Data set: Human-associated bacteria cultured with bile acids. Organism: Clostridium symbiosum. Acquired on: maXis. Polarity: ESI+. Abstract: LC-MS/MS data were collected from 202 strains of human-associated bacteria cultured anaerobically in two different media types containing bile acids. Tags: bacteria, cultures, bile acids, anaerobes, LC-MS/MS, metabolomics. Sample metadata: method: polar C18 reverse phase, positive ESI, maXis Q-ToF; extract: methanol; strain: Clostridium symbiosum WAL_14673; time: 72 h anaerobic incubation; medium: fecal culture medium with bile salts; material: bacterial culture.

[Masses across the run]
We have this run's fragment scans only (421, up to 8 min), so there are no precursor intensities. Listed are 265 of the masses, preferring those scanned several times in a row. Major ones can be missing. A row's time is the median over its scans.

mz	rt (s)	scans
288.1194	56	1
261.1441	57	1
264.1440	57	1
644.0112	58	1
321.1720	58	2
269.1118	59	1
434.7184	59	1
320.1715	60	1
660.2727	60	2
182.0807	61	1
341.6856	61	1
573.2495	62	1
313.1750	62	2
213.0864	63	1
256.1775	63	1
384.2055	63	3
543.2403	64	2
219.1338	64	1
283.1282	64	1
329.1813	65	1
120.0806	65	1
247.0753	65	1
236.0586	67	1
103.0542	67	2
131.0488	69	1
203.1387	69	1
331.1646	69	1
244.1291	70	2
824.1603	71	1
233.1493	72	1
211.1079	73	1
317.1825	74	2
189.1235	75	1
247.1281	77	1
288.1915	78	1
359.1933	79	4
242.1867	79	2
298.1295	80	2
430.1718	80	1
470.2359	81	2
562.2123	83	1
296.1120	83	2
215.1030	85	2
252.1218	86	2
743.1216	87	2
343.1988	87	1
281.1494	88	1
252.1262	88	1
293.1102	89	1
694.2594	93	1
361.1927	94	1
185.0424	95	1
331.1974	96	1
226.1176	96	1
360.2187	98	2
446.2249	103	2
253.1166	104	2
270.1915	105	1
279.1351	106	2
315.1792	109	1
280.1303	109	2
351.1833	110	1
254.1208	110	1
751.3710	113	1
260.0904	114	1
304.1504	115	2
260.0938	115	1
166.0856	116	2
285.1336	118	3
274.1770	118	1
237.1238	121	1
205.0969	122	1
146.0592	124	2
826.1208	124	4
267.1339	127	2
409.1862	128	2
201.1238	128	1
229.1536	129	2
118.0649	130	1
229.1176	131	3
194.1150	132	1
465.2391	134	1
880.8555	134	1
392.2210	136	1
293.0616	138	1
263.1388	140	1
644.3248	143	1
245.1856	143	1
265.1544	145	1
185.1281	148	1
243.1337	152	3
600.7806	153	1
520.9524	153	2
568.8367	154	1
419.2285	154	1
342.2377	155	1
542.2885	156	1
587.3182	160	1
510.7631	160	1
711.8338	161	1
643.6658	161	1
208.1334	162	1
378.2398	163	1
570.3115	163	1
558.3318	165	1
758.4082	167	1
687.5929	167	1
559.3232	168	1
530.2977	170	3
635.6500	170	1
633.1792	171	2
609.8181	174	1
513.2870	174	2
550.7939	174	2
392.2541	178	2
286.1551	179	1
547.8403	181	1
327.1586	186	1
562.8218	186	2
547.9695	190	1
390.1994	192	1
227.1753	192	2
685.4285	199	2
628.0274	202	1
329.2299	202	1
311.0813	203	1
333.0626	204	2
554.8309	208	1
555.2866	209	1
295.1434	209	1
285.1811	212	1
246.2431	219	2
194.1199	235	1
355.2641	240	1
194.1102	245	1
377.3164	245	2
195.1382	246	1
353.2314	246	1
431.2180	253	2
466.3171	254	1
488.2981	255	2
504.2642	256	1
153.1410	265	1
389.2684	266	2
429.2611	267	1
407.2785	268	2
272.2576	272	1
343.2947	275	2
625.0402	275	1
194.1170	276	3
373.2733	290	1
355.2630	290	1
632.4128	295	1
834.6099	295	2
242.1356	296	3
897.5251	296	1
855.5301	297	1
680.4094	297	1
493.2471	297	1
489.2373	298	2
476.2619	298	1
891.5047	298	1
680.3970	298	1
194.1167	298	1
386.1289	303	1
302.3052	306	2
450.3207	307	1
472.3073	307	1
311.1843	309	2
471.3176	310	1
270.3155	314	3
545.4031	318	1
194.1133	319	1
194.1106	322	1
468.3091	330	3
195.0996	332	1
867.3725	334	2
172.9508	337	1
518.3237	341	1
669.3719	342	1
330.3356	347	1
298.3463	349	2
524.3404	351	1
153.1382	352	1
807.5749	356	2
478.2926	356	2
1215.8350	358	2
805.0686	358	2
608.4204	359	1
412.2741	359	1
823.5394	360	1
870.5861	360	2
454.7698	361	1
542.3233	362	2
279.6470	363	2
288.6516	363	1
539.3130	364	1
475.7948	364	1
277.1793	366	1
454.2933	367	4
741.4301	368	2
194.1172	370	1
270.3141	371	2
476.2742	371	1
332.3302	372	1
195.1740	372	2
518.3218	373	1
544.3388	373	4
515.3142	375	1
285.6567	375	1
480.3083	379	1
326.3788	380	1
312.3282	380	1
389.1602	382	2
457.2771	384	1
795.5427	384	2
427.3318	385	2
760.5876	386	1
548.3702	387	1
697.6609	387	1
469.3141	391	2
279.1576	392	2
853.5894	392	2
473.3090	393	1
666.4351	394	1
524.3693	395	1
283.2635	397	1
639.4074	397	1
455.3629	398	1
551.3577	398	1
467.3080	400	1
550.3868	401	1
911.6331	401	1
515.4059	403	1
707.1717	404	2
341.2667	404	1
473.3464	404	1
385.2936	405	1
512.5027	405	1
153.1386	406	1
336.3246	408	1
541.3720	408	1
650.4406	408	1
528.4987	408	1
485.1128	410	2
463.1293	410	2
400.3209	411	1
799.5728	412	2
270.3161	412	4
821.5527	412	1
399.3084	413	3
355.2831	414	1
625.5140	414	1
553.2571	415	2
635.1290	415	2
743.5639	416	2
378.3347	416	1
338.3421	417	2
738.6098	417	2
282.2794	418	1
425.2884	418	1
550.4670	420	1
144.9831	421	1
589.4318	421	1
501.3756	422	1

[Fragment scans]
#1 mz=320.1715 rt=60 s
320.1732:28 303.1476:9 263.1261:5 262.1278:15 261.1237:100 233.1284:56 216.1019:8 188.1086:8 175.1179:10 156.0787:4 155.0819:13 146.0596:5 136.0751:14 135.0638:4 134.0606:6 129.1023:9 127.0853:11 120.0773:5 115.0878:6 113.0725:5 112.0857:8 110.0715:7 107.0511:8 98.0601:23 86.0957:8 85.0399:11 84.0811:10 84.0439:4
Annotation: Tentatively N=C(N)NCCCC1NC(=O)C(Cc2ccc(O)cc2)NC1=O or a related isomer (C15H21N5O3, [M+H]+). (p = 0.61).
Peaks: 320.1732 = C15H22N5O3+ precursor; 261.1237 = C14H17N2O3+ (loss of CH5N3); 233.1284 = C13H17N2O2+ (loss of C2H5N3O); 216.1019 = C13H14NO2+; 175.1179 = C6H15N4O2+; 155.0819 = C7H11N2O2+; 146.0596 = C9H8NO+; 136.0751 = C8H10NO+; 134.0606 = C8H8NO+; 129.1023 = C6H13N2O+; 120.0773 = C3H10N3O2+; 110.0715 = C5H8N3+; 98.0601 = C5H8NO+; 86.0957 = C5H12N+; 85.0399 = C3H5N2O+; 84.0811 = C5H10N+; 84.0439 = C4H6NO+

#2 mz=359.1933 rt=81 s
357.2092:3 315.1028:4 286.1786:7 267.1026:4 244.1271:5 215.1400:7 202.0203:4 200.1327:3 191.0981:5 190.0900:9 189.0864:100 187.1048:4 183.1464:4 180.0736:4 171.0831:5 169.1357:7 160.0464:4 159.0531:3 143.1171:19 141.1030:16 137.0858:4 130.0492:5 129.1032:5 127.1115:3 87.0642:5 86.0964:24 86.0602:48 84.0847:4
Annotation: Likely formula C15H26N4O6 ([M+H]+, ion C15H27N4O6+). (p = 0.91).
Chance of each structure for C15H26N4O6 [M+H]+: CC(C)CC(NC(=O)CN)C(=O)N1CC(O)CC1C(=O)NCC(=O)O (in silico), p=10%; CCC(C)C(NC(=O)CN)C(=O)N1CC(O)CC1C(=O)NCC(=O)O (in silico), p=4%; something else, p=86%
Peaks: 215.1400 = C10H19N2O3+; 189.0864 = C7H13N2O4+; 143.1171 = C7H15N2O+; 141.1030 = C7H13N2O+; 130.0492 = C5H8NO3+; 86.0964 = C5H12N+; 86.0602 = C4H8NO+

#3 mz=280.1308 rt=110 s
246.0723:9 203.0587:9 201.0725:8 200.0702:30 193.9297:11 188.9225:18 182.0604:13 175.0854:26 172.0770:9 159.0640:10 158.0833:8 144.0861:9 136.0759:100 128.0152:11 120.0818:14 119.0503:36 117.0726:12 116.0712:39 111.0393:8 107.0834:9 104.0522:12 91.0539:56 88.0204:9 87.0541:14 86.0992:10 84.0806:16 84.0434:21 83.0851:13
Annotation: Tentatively asparaginyl-phenylalanine, NC(=O)CC(N)C(=O)NC(Cc1ccccc1)C(=O)O or a related isomer (C13H17N3O4, [M+H]+). A better scan would help confirm this. (p = 0.61).
Chance of each structure for C13H17N3O4 [M+H]+: asparaginyl-phenylalanine, NC(=O)CC(N)C(=O)NC(Cc1ccccc1)C(=O)O, p=28%; NC(=O)C(Cc1ccccc1)NC(=O)C(N)CC(=O)O, p=8%; something else, p=64%
Peaks: 200.0702 = C12H10NO2+; 182.0604 = C12H8NO+; 136.0759 = C8H10NO+; 116.0712 = C5H10NO2+; 91.0539 = C7H7+; 84.0806 = C5H10N+; 84.0434 = C4H6NO+; 83.0851 = C6H11+

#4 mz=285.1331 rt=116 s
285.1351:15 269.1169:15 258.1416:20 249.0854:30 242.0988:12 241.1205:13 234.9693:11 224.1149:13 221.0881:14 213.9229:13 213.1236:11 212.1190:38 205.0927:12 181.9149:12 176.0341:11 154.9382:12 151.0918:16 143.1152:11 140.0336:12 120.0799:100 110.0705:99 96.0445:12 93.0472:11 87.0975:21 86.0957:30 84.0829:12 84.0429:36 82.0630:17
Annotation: Likely formula C15H16N4O2 ([M+H]+, ion C15H17N4O2+). A better scan would help confirm this. (p = 0.74).
Chance of each structure for C15H16N4O2 [M+H]+: CYCLO(-HIS-PHE), O=C1NC(Cc2cnc[nH]2)C(=O)NC1Cc1ccccc1, p=28%; something else, p=72%
Peaks: 285.1351 = C15H17N4O2+ precursor; 269.1169 = C15H15N3O2+•; 241.1205 = C14H15N3O+•; 212.1190 = C13H14N3+ (loss of C2H3NO2); 140.0336 = C4H4N4O2+•; 120.0799 = C8H10N+; 110.0705 = C5H8N3+; 96.0445 = C5H6NO+; 86.0957 = C5H12N+

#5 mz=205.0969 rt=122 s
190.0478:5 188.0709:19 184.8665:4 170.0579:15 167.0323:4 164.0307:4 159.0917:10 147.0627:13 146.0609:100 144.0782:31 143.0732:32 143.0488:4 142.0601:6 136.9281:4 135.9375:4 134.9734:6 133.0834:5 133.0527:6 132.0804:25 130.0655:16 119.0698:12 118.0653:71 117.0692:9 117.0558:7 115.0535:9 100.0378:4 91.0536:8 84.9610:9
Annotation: C11H12N2O2, [M+H]+: Tryptophan or an isomer (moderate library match). NC(Cc1c[nH]c2ccccc12)C(=O)O.
Peaks: 188.0709 = C11H10NO2+ (loss of NH3); 159.0917 = C10H11N2+ (loss of CH2O2); 146.0609 = C9H8NO+ (loss of C2H5NO); 143.0732 = C10H9N+•; 132.0804 = C9H10N+ (loss of C2H3NO2); 130.0655 = C9H8N+ (loss of C2H5NO2); 118.0653 = C8H8N+ (loss of C3H5NO2); 117.0692 = C9H9+ (loss of C2H4N2O2); 115.0535 = C9H7+ (loss of C2H6N2O2); 91.0536 = C7H7+

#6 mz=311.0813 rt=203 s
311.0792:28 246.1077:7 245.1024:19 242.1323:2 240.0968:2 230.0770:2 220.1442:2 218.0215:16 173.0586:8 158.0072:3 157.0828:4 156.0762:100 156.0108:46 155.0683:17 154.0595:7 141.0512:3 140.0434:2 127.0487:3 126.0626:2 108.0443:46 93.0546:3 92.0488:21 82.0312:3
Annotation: C12H14N4O4S, seen as [M+H]+. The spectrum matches Sulfadimethoxine, COc1cc(NS(=O)(=O)c2ccc(N)cc2)nc(OC)n1 (MSI level 2). Ambiguous: Sulfadoxine (COc1ncnc(NS(=O)(=O)c2ccc(N)cc2)c1OC) fits too.
Peaks: 311.0792 = C12H15N4O4S+ precursor; 245.1024 = C12H13N4O2+ (loss of H2O2S); 156.0762 = C6H10N3O2+; 156.0108 = C6H6NO2S+; 155.0683 = C6H9N3O2+•; 108.0443 = C6H6NO+; 92.0488 = C6H6N+

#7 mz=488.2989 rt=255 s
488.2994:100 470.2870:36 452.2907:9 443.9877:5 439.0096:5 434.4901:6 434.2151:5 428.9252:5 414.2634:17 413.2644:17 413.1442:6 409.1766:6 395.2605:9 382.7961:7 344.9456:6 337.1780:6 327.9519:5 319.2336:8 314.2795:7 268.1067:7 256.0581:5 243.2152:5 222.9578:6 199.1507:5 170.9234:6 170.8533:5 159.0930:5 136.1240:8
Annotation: Tentatively glycocholic acid, CC(CCC(=O)NCC(=O)O)C1CCC2C3C(O)CC4CC(O)CCC4(C)C3CC(O)C12C or a related isomer (C26H43NO6, [M+Na]+).

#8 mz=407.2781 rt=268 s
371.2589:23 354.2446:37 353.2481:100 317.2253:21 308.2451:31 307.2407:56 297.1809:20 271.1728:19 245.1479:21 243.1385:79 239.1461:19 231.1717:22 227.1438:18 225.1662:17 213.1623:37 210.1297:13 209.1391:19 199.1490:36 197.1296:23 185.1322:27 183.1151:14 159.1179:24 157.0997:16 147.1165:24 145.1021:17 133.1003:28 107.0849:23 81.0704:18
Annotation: [M+H]+ of C24H38O5; best candidate, uncertain: 3-alpha-7-beta-12-keto, CC(CCC(=O)O)C1CCC2C3C(O)CC4CC(O)CCC4(C)C3CC(=O)C12C.

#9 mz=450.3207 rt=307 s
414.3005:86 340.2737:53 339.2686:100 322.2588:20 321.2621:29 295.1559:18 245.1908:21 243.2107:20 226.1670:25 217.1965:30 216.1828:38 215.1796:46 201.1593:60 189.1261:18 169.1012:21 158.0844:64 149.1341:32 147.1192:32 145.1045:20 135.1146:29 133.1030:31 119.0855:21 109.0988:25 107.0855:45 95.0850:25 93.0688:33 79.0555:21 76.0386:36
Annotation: [M+H]+ of C26H43NO5; probably glycodeoxycholic acid, CC(CCC(=O)NCC(=O)O)C1CCC2C3CCC4CC(O)CCC4(C)C3CC(O)C12C or a near isomer.

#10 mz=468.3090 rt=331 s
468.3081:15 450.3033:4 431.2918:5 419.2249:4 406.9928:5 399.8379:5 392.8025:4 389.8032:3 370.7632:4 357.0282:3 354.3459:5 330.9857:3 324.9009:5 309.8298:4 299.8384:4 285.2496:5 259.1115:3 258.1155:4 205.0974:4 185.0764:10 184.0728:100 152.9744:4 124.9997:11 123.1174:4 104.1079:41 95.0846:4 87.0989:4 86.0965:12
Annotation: LPC 14:0, C22H46NO7P, [M+H]+; lysophosphatidylcholine by its class-specific fragments.
Peaks: 468.3081 = C22H47NO7P+ precursor; 184.0728 = C5H15NO4P+; 124.9997 = C2H6O4P+; 104.1079 = C5H14NO+; 95.0846 = C7H11+; 86.0965 = C5H12N+

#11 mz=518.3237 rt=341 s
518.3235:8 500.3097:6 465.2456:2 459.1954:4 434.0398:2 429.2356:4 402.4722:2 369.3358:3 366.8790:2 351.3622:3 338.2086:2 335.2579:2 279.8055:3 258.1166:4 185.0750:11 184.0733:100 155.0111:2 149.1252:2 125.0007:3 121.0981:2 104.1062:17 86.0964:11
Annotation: Level 3: LPC 18:3 | C26H48NO7P | [M+H]+.
Peaks: 518.3235 = C26H49NO7P+ precursor; 184.0733 = C5H15NO4P+; 104.1062 = C5H14NO+; 86.0964 = C5H12N+

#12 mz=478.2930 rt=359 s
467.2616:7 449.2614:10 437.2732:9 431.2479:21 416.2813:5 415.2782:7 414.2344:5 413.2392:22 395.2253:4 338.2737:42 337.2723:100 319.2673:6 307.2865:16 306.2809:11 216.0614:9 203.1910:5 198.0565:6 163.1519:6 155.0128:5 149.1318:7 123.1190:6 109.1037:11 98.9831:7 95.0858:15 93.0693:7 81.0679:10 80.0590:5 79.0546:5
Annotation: lysophosphatidylethanolamine; LPE 18:2; C23H44NO7P; [M+H]+.
Peaks: 337.2723 = C21H37O3+; 306.2809 = C20H36NO+; 149.1318 = C11H17+; 95.0858 = C7H11+; 93.0693 = C7H9+; 79.0546 = C6H7+

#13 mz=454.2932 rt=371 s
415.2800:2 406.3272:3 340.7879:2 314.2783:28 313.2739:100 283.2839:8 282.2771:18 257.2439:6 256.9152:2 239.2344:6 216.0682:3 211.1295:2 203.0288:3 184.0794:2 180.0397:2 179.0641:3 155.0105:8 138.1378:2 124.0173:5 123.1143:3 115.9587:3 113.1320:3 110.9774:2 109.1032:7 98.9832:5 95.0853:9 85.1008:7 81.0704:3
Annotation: Level 3: LPE 16:0 | C21H44NO7P | [M+H]+.
Peaks: 313.2739 = C19H37O3+; 155.0105 = C3H8O5P+; 98.9832 = H4O4P+; 95.0853 = C7H11+; 85.1008 = C6H13+

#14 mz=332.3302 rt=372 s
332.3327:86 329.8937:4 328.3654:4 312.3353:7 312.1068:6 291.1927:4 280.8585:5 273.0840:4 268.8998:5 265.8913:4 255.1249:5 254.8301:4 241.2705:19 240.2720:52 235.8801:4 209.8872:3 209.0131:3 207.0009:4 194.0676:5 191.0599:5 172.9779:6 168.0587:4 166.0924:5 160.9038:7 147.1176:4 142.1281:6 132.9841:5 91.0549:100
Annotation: Tentatively Benzyl-dimethyl-tetradecylammonium, CCCCCCCCCCCCCC[N+](C)(C)Cc1ccccc1 or a related isomer (C23H42N, [M]+). (p = 0.56). Class: Benzene and substituted derivatives.
Peaks: 332.3327 = C23H42N+ precursor; 91.0549 = C7H7+

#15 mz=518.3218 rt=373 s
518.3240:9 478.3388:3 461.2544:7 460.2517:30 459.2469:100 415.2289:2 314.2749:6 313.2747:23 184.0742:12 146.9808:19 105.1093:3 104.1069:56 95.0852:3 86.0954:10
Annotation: C24H50NO7P, [M+Na]+: LPC 16:0 or an isomer (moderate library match).
Peaks: 518.3240 = C24H50NNaO7P+ precursor; 459.2469 = C21H41NaO7P+ (loss of C3H9N); 313.2747 = C19H37O3+; 146.9808 = C2H5NaO4P+; 104.1069 = C5H14NO+; 95.0852 = C7H11+

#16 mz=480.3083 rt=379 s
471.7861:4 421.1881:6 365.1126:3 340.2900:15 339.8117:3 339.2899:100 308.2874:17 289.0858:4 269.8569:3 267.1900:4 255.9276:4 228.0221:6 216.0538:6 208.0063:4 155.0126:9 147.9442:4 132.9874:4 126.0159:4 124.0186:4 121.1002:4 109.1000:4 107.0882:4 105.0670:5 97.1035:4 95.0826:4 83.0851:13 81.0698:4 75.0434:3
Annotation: Lipid: LPE 18:1 (C23H46NO7P, [M+H]+).
Peaks: 339.2899 = C21H39O3+; 121.1002 = C9H13+; 83.0851 = C6H11+; 81.0698 = C6H9+

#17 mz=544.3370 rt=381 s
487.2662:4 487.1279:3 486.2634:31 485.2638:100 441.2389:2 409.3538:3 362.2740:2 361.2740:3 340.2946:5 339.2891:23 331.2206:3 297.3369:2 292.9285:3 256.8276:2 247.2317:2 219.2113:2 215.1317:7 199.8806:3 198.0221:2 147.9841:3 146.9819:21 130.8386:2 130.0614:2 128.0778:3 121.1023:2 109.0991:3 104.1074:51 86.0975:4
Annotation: Likely formula C26H52NO7P ([M+Na]+, ion C26H52NNaO7P+). (p = 0.95). Class: Glycerophospholipids.
Peaks: 485.2638 = C23H43NaO7P+ (loss of C3H9N); 339.2891 = C21H39O3+; 146.9819 = C2H5NaO4P+; 104.1074 = C5H14NO+

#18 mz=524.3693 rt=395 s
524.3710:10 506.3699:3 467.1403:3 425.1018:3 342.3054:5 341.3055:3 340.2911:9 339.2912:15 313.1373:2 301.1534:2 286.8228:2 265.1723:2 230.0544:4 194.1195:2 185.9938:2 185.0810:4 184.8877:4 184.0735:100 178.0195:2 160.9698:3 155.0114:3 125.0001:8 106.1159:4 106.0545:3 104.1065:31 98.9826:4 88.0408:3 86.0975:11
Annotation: [M+H]+ of LPC 18:0, C26H54NO7P (rule-based lipid annotation).
Peaks: 524.3710 = C26H55NO7P+ precursor; 339.2912 = C21H39O3+; 184.0735 = C5H15NO4P+; 125.0001 = C2H6O4P+; 104.1065 = C5H14NO+

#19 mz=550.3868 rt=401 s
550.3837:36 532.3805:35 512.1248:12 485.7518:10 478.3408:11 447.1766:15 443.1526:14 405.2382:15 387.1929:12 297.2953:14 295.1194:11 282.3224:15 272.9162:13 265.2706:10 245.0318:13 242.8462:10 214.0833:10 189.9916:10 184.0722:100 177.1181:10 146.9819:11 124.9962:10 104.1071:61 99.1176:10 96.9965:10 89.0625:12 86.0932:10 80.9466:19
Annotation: Likely the lipid LPC 20:1 (C28H56NO7P, [M+H]+).

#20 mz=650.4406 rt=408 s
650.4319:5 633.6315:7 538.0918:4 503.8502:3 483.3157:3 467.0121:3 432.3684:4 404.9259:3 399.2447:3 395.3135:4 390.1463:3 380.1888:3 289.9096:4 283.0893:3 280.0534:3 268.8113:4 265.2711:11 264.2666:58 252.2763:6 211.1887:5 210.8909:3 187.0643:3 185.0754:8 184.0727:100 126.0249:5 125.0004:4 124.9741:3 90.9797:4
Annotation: Likely the lipid PC 25:1;O (C33H64NO9P, [M+H]+). (p = 0.74).
Peaks: 650.4319 = C33H65NO9P+ precursor; 395.3135 = C24H43O4+; 184.0727 = C5H15NO4P+

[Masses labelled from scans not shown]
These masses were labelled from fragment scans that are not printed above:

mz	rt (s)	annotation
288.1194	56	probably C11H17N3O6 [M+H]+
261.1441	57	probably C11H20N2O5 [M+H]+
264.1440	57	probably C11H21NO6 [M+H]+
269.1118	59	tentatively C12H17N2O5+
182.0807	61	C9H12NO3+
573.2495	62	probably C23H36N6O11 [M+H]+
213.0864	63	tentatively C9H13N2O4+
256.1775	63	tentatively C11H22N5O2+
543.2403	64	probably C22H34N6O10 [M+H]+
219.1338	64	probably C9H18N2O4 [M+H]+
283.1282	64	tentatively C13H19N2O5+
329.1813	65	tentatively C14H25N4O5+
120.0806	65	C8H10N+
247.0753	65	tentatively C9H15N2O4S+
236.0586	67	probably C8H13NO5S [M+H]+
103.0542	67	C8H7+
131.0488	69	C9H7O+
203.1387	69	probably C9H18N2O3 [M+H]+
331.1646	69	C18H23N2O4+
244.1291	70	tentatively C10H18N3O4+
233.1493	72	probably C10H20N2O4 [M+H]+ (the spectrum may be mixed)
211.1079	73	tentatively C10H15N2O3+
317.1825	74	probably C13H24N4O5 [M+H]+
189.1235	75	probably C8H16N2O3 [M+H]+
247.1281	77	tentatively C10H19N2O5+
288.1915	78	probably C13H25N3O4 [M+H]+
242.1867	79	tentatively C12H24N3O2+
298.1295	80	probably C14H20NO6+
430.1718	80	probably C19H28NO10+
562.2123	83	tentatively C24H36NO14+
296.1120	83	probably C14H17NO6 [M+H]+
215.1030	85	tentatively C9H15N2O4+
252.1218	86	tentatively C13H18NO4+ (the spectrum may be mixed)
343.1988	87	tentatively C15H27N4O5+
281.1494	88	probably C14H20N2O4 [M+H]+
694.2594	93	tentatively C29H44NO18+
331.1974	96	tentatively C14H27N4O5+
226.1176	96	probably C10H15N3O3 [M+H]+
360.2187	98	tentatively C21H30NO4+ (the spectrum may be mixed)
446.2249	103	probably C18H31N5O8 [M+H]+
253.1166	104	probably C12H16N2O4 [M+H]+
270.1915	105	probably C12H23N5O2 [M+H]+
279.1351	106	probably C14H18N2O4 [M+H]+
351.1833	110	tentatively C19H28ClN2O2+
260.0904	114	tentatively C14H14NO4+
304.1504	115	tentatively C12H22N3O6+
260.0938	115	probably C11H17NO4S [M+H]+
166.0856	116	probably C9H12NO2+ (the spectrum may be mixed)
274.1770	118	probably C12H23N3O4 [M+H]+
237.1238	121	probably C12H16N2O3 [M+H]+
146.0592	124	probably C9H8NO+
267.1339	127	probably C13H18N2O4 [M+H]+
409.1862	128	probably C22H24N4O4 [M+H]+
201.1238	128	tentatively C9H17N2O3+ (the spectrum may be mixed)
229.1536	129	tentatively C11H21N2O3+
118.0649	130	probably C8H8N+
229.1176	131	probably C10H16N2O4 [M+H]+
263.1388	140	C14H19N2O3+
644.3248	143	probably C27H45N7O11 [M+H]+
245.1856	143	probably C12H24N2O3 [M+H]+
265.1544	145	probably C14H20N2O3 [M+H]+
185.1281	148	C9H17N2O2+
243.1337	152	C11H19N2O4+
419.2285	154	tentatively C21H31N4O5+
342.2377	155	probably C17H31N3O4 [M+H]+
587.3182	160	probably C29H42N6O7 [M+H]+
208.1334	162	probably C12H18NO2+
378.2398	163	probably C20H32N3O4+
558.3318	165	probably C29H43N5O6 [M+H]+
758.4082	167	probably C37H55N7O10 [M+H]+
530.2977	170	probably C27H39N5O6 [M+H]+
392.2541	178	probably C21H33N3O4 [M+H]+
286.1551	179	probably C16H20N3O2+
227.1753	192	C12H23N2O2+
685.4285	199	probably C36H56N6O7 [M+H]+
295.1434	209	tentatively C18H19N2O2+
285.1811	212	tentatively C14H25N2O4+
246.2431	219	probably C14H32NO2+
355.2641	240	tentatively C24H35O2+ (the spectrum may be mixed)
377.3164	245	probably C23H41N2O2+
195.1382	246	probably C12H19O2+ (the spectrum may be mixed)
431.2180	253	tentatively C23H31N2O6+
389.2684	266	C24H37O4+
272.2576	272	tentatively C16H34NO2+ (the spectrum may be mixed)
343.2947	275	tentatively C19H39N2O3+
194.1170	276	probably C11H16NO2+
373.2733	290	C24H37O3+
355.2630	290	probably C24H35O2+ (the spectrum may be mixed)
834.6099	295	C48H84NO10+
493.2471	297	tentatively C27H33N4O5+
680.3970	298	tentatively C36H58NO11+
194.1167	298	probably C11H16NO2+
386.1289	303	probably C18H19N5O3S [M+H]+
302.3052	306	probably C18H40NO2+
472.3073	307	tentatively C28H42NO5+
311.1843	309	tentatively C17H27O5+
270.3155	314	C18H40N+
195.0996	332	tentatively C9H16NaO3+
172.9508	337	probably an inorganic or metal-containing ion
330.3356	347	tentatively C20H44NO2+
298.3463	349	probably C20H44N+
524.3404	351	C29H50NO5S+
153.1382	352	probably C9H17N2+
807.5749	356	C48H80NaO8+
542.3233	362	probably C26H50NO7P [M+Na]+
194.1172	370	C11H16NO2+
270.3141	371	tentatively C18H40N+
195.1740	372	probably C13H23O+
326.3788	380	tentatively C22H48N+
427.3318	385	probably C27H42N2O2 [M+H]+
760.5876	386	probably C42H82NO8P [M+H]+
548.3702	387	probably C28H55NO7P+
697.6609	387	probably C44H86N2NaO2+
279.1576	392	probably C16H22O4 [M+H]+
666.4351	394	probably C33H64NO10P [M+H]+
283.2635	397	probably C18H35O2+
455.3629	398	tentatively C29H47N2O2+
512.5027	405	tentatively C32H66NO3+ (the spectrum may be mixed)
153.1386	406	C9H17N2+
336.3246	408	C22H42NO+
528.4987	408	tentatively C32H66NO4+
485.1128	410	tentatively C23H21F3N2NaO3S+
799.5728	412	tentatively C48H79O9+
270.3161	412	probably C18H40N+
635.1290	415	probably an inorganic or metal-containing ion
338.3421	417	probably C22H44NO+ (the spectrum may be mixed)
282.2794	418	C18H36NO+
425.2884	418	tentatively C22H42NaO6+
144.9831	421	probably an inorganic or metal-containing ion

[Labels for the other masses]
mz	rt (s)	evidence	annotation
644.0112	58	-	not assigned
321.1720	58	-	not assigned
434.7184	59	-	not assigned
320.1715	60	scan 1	tentatively N=C(N)NCCCC1NC(=O)C(Cc2ccc(O)cc2)NC1=O or an isomer, C15H21N5O3 [M+H]+
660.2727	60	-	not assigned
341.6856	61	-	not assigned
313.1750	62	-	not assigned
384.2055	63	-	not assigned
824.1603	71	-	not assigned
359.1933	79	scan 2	probably C15H26N4O6 [M+H]+
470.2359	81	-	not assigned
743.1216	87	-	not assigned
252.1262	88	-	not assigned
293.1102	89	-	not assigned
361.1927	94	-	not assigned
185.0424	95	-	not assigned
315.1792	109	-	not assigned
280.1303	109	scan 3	tentatively asparaginyl-phenylalanine or an isomer, C13H17N3O4 [M+H]+
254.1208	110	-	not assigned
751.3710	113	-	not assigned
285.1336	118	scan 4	probably C15H16N4O2 [M+H]+
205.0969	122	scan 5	tentatively Tryptophan or an isomer, C11H12N2O2 [M+H]+
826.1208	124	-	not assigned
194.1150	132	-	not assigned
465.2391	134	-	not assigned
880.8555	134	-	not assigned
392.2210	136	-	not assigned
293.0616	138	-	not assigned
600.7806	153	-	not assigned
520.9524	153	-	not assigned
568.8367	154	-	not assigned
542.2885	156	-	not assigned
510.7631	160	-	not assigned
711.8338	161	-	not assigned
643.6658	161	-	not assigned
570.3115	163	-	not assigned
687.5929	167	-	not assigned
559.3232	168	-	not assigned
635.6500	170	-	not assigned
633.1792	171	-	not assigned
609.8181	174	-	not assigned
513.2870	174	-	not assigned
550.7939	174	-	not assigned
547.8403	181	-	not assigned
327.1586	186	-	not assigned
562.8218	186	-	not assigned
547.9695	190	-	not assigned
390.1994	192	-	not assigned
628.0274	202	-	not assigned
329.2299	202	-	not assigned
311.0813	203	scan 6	putatively Sulfadimethoxine or an isomer, C12H14N4O4S [M+H]+, often an added standard
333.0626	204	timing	probably [M+Na]+ of the molecule that gives 311.0813 (putatively Sulfadimethoxine or an isomer), often an added standard
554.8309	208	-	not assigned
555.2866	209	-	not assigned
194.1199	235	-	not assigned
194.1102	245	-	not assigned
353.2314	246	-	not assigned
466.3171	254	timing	probably [M+H]+ of the molecule that gives 488.2981 (tentatively glycocholic acid or an isomer)
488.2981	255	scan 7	tentatively glycocholic acid or an isomer, C26H43NO6 [M+Na]+
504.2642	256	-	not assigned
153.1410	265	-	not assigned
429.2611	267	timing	probably [M+Na]+ of the molecule that gives 407.2785 (tentatively 3-alpha-7-beta-12-keto)
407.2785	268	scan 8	tentatively 3-alpha-7-beta-12-keto, C24H38O5 [M+H]+
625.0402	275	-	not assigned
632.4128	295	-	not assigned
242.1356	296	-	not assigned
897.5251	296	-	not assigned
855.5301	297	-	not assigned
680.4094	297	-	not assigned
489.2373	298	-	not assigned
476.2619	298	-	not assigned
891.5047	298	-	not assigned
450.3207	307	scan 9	likely glycodeoxycholic acid or an isomer, C26H43NO5 [M+H]+
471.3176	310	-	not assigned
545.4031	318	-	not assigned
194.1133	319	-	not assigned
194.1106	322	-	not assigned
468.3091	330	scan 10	LPC 14:0, C22H46NO7P [M+H]+
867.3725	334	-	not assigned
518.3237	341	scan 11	LPC 18:3, C26H48NO7P [M+H]+
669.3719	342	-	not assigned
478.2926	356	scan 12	LPE 18:2, C23H44NO7P [M+H]+
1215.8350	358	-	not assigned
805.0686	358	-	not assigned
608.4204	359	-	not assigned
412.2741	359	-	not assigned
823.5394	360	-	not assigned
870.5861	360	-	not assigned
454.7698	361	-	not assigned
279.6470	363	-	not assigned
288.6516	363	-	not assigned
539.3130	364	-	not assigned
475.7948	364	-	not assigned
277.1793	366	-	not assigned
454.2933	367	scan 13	LPE 16:0, C21H44NO7P [M+H]+
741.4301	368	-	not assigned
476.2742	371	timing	probably [M+Na]+ of the molecule that gives 454.2933 (LPE 16:0)
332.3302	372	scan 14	tentatively Benzyl-dimethyl-tetradecylammonium or an isomer, C23H42N [M]+, usually a lab contaminant
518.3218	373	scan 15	tentatively LPC 16:0 or an isomer, C24H50NO7P [M+Na]+
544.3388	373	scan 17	probably C26H52NO7P [M+Na]+
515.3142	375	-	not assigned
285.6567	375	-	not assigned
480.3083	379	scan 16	LPE 18:1, C23H46NO7P [M+H]+
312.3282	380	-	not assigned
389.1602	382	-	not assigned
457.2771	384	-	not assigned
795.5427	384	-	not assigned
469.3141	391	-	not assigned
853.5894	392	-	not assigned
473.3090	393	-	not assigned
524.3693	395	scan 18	LPC 18:0, C26H54NO7P [M+H]+
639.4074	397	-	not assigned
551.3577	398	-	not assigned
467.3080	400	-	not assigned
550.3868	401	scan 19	likely LPC 20:1, C28H56NO7P [M+H]+
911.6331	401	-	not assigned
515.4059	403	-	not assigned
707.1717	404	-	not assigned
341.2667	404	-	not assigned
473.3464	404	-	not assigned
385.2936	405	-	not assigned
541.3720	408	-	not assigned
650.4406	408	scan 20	likely PC 25:1;O, C33H64NO9P [M+H]+
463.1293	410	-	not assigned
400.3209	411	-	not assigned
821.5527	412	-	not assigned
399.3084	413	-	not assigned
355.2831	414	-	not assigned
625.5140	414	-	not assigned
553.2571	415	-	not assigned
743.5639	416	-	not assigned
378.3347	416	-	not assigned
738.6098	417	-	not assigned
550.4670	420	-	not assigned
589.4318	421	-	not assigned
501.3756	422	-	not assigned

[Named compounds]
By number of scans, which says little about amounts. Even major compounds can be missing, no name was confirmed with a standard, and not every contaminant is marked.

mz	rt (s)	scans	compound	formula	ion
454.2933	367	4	LPE 16:0	C21H44NO7P	[M+H]+
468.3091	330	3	LPC 14:0	C22H46NO7P	[M+H]+
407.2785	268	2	tentatively 3-alpha-7-beta-12-keto	C24H38O5	[M+H]+
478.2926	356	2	LPE 18:2	C23H44NO7P	[M+H]+
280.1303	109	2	tentatively asparaginyl-phenylalanine or an isomer	C13H17N3O4	[M+H]+
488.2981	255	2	tentatively glycocholic acid or an isomer	C26H43NO6	[M+Na]+
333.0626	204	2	putatively Sulfadimethoxine or an isomer, often an added standard	C12H14N4O4S	probably [M+Na]+
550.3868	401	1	likely LPC 20:1	C28H56NO7P	[M+H]+
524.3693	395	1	LPC 18:0	C26H54NO7P	[M+H]+
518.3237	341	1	LPC 18:3	C26H48NO7P	[M+H]+
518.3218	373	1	tentatively LPC 16:0 or an isomer	C24H50NO7P	[M+Na]+
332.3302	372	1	tentatively Benzyl-dimethyl-tetradecylammonium or an isomer, usually a lab contaminant	C23H42N	[M]+
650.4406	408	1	likely PC 25:1;O	C33H64NO9P	[M+H]+
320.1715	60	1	tentatively N=C(N)NCCCC1NC(=O)C(Cc2ccc(O)cc2)NC1=O or an isomer	C15H21N5O3	[M+H]+
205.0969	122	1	tentatively Tryptophan or an isomer	C11H12N2O2	[M+H]+
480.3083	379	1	LPE 18:1	C23H46NO7P	[M+H]+
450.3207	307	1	likely glycodeoxycholic acid or an isomer	C26H43NO5	[M+H]+